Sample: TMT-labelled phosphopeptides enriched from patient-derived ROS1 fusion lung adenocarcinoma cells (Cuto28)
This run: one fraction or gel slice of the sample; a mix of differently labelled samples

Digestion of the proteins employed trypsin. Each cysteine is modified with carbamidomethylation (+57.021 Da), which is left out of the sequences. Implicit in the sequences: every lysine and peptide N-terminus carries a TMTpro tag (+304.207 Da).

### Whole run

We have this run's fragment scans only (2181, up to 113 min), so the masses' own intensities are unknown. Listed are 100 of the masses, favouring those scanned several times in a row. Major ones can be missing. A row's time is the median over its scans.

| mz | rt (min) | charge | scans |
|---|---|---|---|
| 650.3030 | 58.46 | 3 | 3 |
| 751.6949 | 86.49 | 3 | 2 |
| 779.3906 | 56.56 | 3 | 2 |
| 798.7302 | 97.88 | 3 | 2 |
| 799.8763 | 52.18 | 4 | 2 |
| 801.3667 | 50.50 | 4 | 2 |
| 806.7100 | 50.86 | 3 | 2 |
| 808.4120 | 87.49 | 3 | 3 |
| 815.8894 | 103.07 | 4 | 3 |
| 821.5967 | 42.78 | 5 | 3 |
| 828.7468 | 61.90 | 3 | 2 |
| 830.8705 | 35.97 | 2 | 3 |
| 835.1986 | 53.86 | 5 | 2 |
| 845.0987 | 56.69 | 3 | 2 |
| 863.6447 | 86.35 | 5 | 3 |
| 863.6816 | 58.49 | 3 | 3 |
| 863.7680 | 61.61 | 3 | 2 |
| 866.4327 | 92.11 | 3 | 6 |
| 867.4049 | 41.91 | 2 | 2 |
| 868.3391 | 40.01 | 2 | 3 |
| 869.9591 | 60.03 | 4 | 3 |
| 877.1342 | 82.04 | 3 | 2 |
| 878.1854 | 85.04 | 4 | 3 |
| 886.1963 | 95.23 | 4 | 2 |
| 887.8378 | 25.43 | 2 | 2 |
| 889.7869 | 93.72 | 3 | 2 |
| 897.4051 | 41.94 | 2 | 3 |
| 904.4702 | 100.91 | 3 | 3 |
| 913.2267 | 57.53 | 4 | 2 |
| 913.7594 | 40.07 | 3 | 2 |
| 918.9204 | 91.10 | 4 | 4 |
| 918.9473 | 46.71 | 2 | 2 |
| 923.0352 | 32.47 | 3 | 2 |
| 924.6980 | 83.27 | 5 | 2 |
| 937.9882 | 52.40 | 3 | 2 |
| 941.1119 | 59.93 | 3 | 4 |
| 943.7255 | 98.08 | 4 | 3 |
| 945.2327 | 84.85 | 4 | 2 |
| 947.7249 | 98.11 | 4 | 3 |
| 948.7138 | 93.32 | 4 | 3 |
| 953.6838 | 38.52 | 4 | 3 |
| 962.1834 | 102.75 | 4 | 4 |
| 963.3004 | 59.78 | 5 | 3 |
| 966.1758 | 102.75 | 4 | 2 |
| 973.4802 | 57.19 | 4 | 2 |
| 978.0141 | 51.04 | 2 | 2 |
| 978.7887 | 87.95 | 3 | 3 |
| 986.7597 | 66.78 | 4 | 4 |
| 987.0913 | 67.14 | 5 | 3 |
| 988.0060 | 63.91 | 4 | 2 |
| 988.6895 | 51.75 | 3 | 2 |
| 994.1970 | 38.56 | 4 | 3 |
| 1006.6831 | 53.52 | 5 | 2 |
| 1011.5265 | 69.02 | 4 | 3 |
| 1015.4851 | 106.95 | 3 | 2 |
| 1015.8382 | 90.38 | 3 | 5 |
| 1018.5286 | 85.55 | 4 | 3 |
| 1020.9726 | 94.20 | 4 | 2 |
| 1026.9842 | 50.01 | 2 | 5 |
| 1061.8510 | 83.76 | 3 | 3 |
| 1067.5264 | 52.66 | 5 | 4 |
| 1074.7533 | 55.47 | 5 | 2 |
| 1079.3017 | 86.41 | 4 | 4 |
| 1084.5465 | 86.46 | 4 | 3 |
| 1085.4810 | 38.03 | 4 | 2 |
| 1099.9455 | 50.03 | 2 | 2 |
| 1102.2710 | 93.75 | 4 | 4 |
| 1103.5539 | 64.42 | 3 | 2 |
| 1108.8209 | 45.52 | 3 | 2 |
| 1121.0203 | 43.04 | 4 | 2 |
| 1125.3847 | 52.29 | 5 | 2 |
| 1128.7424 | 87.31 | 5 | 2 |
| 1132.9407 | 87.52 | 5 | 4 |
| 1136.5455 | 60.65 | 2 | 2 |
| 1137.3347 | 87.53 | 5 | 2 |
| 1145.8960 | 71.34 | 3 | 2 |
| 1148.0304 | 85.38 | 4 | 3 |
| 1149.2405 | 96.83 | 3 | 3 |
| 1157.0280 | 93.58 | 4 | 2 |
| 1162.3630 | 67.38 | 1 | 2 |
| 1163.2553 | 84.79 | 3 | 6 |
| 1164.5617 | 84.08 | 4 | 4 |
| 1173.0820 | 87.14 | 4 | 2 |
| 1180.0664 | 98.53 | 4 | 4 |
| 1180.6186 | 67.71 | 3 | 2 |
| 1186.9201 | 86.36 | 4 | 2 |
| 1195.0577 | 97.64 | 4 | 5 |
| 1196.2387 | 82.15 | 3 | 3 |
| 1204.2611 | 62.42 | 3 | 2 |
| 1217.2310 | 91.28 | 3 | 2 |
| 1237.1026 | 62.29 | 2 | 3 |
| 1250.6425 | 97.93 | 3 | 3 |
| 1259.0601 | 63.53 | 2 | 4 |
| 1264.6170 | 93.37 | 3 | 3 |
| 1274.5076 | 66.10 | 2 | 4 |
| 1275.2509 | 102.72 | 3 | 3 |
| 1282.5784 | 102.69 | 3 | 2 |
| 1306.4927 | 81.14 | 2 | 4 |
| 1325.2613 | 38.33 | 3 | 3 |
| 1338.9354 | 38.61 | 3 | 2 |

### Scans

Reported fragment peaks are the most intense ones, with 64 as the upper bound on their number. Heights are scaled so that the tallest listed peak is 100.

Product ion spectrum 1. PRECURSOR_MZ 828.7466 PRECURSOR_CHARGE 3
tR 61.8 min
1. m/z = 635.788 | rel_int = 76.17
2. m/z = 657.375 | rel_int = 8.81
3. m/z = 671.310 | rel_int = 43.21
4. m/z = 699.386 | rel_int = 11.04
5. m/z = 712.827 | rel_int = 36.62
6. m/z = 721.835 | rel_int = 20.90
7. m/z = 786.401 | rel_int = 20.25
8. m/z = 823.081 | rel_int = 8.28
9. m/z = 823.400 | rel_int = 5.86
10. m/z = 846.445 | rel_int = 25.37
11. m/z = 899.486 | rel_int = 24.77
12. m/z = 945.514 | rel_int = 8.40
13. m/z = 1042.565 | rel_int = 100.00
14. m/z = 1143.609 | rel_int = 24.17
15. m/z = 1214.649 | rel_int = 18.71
Peptide candidates: {"HSQELQY(+79.97)ATPVFQEVAPR": "confident"}
From: Allergin-1 (MILR1, Q7Z6M3)
Ions assigned: 635.79 -> b7^2, 671.31 -> b8^2, 699.39 -> y6, 712.83 -> b9-H2O^2, 721.84 -> b9^2, 786.40 -> b4, 846.45 -> y7, 899.49 -> b5, 945.51 -> y8, 1042.57 -> y9, 1143.61 -> y10, 1214.65 -> y11

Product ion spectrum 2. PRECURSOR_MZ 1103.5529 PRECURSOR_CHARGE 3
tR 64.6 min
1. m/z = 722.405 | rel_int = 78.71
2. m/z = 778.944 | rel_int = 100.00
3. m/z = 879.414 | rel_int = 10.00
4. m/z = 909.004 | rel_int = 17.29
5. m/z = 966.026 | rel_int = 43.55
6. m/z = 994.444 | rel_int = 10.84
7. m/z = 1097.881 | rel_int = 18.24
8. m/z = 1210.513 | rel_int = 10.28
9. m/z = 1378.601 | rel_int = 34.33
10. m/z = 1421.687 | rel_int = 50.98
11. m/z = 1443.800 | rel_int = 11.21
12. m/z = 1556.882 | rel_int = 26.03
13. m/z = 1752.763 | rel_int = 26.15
Peptide candidates: {"VKEEGYELPYNPATDDY(+79.97)AVPPPR": "probable"}
From: Docking protein 1 (DOK1, Q99704)
Ions assigned: 722.41 -> b7^2, 778.94 -> b8^2, 879.41 -> y7, 909.00 -> b10^2, 966.03 -> b11^2, 994.44 -> y8, 1097.88 -> precursor-NH3^3, 1210.51 -> y10, 1378.60 -> y12, 1443.80 -> b7, 1556.88 -> b8, 1752.76 -> y15

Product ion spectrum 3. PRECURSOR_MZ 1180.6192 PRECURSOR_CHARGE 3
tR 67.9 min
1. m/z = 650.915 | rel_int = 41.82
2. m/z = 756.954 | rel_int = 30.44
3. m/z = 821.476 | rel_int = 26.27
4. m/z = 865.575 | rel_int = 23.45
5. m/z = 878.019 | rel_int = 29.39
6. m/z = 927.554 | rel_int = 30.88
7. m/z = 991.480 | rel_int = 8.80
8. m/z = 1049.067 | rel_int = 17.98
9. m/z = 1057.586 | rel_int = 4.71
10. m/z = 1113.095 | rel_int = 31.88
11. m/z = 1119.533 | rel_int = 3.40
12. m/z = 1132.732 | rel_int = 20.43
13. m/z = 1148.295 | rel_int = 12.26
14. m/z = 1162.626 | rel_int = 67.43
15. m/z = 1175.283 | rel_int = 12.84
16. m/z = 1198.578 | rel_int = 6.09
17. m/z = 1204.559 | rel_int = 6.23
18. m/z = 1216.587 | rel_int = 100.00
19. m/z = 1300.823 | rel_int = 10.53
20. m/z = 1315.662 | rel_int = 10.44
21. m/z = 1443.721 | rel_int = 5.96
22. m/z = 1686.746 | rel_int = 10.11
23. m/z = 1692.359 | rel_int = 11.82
Peptide candidates: {"AGKPGLPAPDELVY(+79.97)QVPQSTQEVSGAGR": "probable"}
From: Discoidin, CUB and LCCL domain-containing protein 2 (DCBLD2, Q96PD2)
Ions assigned: 650.92 -> b8^2, 756.95 -> b10^2, 821.48 -> b11^2, 865.58 -> b3, 878.02 -> b12^2, 927.55 -> b13^2, 991.48 -> y10, 1049.07 -> b14^2, 1113.10 -> b15^2, 1119.53 -> y11, 1132.73 -> b6, 1162.63 -> b16^2, 1198.58 -> y12-H2O, 1204.56 -> y22^2, 1216.59 -> y12, 1300.82 -> b8, 1315.66 -> y13, 1443.72 -> y14, 1686.75 -> y15

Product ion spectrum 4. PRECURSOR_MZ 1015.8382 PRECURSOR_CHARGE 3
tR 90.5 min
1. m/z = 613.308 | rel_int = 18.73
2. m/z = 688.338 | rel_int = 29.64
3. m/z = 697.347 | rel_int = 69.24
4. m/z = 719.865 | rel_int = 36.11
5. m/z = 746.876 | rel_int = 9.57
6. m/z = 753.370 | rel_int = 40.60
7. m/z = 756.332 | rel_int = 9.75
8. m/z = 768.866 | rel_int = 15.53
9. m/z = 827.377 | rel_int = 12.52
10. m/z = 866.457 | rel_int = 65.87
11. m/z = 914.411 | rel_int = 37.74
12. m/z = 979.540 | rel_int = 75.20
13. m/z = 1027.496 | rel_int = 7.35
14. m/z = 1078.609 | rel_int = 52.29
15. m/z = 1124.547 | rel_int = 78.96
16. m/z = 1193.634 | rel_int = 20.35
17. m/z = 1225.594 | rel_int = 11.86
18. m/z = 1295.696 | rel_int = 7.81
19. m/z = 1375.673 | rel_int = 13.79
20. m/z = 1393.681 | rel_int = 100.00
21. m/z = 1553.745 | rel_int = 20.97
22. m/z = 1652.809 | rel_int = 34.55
Peptide candidates: {"EFGDLLVDNMDVPATPLSAY(+79.97)QIPR": "confident"}
From: GRB2-associated-binding protein 2 (GAB2, Q9UQC2)
Ions assigned: 613.31 -> y10^2, 688.34 -> y12-H2O^2, 697.35 -> y12^2, 746.88 -> y13^2, 753.37 -> b4, 827.38 -> y6, 866.46 -> b5, 914.41 -> y7, 979.54 -> b6, 1027.50 -> y8, 1078.61 -> b7, 1124.55 -> y9, 1193.63 -> b8, 1225.59 -> y10, 1375.67 -> y12-H2O, 1393.68 -> y12, 1553.75 -> b11, 1652.81 -> b12

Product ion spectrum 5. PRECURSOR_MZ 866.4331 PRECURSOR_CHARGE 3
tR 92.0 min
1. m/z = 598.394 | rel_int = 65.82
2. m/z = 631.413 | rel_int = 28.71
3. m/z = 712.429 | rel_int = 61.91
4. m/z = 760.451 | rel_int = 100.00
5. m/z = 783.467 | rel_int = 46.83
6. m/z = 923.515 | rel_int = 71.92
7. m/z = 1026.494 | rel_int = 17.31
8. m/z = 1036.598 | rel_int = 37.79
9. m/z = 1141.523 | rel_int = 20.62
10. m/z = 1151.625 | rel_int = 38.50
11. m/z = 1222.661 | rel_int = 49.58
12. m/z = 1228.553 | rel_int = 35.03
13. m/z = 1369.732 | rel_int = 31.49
Peptide candidates: {"VVQEYIDAFSDY(+79.97)ANFK": "confident"}
From: Receptor-type tyrosine-protein phosphatase alpha (PTPRA, P18433)
Ions assigned: 631.41 -> b3, 712.43 -> y3, 760.45 -> b4, 783.47 -> y4, 923.52 -> b5, 1026.49 -> y5, 1036.60 -> b6, 1141.52 -> y6, 1151.63 -> b7, 1222.66 -> b8, 1228.55 -> y7, 1369.73 -> b9

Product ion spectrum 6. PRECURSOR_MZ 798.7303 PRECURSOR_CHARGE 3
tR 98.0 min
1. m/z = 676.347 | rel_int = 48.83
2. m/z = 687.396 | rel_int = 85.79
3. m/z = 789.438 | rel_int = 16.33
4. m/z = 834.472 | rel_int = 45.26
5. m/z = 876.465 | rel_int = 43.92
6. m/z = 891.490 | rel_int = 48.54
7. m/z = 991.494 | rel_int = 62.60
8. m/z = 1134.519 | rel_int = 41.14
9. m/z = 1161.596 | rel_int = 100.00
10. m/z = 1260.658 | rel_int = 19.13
Peptide candidates: {"APVDFGY(+79.97)VGIDSILEQMR": "confident"}
From: Septin-9 (SEPTIN9, Q9UHD8)
Ions assigned: 676.35 -> y5, 687.40 -> b4, 789.44 -> y6, 834.47 -> b5, 876.47 -> y7, 891.49 -> b6, 991.49 -> y8, 1134.52 -> b7, 1161.60 -> y10, 1260.66 -> y11

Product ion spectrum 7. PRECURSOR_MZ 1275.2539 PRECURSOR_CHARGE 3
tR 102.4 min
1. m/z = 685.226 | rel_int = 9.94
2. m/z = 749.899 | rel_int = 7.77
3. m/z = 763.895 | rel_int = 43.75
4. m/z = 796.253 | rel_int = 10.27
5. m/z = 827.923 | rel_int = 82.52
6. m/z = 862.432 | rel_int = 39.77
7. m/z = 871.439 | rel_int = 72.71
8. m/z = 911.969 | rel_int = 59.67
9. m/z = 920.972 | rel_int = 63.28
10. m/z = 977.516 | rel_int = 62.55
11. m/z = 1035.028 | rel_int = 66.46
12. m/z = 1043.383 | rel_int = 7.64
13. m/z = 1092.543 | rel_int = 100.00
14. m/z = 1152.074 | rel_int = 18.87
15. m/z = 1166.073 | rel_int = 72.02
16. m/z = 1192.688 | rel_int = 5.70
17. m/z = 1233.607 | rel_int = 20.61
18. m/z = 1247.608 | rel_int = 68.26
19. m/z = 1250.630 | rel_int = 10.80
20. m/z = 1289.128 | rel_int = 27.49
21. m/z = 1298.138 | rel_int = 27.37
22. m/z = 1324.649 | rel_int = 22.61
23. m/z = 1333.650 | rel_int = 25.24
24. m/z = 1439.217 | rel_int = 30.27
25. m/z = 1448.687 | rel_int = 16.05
Peptide candidates: {"AEERPTFDYLQSVLDDFYTATEGQY(+79.97)QQQP": "probable"}
From: Tyrosine-protein kinase Lyn (LYN, P07948)
Ions assigned: 763.90 -> b10^2, 827.92 -> b11^2, 862.43 -> b12-H2O^2, 871.44 -> b12^2, 911.97 -> b13-H2O^2, 920.97 -> b13^2, 977.52 -> b14^2, 1035.03 -> b15^2, 1092.54 -> b16^2, 1166.07 -> b17^2, 1233.61 -> b8-NH3, 1247.61 -> b18^2, 1250.63 -> b8, 1289.13 -> b19-H2O^2, 1298.14 -> b19^2, 1324.65 -> b20-H2O^2, 1333.65 -> b20^2, 1448.69 -> b22^2

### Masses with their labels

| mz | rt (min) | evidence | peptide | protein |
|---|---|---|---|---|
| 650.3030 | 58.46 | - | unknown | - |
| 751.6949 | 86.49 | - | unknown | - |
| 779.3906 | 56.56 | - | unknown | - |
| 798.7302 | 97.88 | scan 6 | APVDFGY(+79.97)VGIDSILEQMR | SEPTIN9 |
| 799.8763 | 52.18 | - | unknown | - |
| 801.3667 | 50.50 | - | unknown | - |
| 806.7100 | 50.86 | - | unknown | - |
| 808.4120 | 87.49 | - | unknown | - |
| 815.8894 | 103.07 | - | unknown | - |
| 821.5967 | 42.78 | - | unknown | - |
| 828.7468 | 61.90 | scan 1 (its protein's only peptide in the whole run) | HSQELQY(+79.97)ATPVFQEVAPR | MILR1 (rests on one peptide) |
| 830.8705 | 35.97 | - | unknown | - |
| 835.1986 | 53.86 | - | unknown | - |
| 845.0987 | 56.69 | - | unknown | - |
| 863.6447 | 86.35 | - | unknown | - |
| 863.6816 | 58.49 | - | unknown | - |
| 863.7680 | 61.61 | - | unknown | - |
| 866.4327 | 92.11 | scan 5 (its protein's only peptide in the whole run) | VVQEYIDAFSDY(+79.97)ANFK | PTPRA (rests on one peptide) |
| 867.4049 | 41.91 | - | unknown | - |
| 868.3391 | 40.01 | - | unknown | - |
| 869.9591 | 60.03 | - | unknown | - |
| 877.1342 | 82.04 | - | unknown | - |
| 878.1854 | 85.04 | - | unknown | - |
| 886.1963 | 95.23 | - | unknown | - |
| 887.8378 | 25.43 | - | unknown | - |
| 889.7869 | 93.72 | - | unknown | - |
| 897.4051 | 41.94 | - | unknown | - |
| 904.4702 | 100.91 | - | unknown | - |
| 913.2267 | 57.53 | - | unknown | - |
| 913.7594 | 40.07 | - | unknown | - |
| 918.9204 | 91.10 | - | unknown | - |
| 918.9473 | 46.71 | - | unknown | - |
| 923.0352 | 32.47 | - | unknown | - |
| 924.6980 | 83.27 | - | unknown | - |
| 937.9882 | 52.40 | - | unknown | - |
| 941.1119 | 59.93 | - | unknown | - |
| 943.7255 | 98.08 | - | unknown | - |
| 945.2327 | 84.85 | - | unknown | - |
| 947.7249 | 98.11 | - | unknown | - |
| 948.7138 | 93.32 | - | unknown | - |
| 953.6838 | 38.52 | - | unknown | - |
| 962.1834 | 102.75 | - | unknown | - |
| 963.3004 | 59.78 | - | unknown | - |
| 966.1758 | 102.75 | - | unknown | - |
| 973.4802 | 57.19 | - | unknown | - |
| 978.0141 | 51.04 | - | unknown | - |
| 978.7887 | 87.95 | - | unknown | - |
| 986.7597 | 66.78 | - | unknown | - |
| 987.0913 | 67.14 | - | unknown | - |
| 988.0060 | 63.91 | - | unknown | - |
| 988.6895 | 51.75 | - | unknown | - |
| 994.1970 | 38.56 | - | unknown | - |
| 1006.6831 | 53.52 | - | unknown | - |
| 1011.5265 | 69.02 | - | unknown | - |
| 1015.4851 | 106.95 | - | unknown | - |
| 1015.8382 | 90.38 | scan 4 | EFGDLLVDNMDVPATPLSAY(+79.97)QIPR | GAB2 |
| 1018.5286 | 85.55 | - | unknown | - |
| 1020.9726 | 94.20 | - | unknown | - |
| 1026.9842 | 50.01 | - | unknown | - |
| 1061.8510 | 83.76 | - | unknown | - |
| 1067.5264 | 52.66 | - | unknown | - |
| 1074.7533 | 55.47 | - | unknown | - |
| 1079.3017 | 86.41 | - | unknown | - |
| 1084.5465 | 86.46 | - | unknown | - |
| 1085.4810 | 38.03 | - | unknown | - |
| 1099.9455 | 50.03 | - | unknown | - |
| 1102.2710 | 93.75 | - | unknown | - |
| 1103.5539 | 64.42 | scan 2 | VKEEGYELPYNPATDDY(+79.97)AVPPPR | DOK1 |
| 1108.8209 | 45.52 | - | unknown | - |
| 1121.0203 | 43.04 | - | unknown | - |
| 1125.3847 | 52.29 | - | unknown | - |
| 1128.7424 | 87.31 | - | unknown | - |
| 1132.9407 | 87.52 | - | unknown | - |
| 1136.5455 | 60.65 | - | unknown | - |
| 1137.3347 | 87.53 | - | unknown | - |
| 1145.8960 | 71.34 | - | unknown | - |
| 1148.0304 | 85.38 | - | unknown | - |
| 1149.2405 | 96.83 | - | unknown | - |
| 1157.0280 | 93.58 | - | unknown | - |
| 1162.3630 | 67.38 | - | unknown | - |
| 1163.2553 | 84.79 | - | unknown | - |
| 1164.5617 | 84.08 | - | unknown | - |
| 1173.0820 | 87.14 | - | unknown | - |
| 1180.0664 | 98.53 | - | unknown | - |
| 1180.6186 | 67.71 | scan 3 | AGKPGLPAPDELVY(+79.97)QVPQSTQEVSGAGR | DCBLD2 |
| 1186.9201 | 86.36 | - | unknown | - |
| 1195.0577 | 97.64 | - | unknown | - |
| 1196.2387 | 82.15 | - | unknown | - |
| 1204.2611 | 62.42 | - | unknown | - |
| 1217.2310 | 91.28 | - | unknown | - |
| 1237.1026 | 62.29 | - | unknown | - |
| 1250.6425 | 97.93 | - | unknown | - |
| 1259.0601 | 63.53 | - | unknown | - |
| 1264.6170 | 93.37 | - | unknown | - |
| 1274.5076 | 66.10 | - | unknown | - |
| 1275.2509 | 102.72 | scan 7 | AEERPTFDYLQSVLDDFYTATEGQY(+79.97)QQQP | LYN |
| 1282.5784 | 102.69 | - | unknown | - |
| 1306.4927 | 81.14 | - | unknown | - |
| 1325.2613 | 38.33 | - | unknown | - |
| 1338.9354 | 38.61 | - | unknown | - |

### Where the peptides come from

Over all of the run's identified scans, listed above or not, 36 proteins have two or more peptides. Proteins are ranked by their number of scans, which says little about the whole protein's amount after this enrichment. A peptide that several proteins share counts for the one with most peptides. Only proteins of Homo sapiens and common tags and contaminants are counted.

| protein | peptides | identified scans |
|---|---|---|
| Catenin delta-1 (CTNND1, O60716) | 8 | 38 |
| Actin, cytoplasmic 2 (ACTG1, P63261) (or a close relative) | 3 | 12 |
| Proto-oncogene tyrosine-protein kinase ROS (ROS1, P08922) | 6 | 11 |
| Protein kinase C delta type (PRKCD, Q05655) | 5 | 10 |
| Tyrosine-protein kinase Lyn (LYN, P07948) | 3 | 8 |
| GRB2-associated-binding protein 2 (GAB2, Q9UQC2) | 3 | 7 |
| Src substrate cortactin (CTTN, Q14247) | 4 | 6 |
| Ubiquitin-associated protein 2-like (UBAP2L, Q14157) | 2 | 6 |
| Phosphoprotein associated with glycosphingolipid-enriched microdomains 1 (PAG1, Q9NWQ8) | 3 | 5 |
| Isoform 2 of Plakophilin-4 (PKP4, Q99569-2) | 2 | 5 |
| Integrin beta-4 (ITGB4, P16144) | 4 | 4 |
| Phosphatidylinositol 3,4,5-trisphosphate 5-phosphatase 1 (INPP5D, Q92835) | 2 | 4 |
| Lipoma-preferred partner (LPP, Q93052) | 2 | 4 |
| Myosin-9 (MYH9, P35579) | 2 | 4 |
| Septin-9 (SEPTIN9, Q9UHD8) | 2 | 4 |
| Occludin (OCLN, Q16625) | 3 | 3 |
| Insulin receptor substrate 2 (IRS2, Q9Y4H2) | 3 | 3 |
| Flotillin-1 (FLOT1, O75955) | 2 | 3 |
| Tyrosine-protein kinase Yes (YES1, P07947) | 2 | 3 |
| CUB domain-containing protein 1 (CDCP1, Q9H5V8) | 2 | 3 |
| Docking protein 1 (DOK1, Q99704) | 2 | 3 |
| Syntenin-1 (SDCBP, O00560) | 2 | 3 |
| SHC-transforming protein 1 (SHC1, P29353) | 2 | 3 |
| Breakpoint cluster region protein (BCR, P11274) | 2 | 3 |
| Fermitin family homolog 2 (FERMT2, Q96AC1) | 2 | 3 |
| Discoidin, CUB and LCCL domain-containing protein 2 (DCBLD2, Q96PD2) | 2 | 3 |
| Epidermal growth factor receptor (EGFR, P00533) | 2 | 2 |
| Neuroblast differentiation-associated protein AHNAK (AHNAK, Q09666) | 2 | 2 |
| Receptor-type tyrosine-protein phosphatase eta (PTPRJ, Q12913) | 2 | 2 |
| Ephrin-B1 (EFNB1, P98172) | 2 | 2 |
| GRB2-associated-binding protein 1 (GAB1, Q13480) | 2 | 2 |
| Cysteine-rich tail protein 1 (CYSRT1, A8MQ03) | 2 | 2 |
| Amyloid beta precursor like protein 2 (APLP2, Q06481) | 2 | 2 |
| Arf-GAP with Rho-GAP domain, ANK repeat and PH domain-containing protein 2 (ARAP2, Q8WZ64) | 2 | 2 |
| Focal adhesion kinase 1 (PTK2, Q05397) | 2 | 2 |
| Receptor tyrosine-protein kinase erbB-2 (ERBB2, P04626) | 2 | 2 |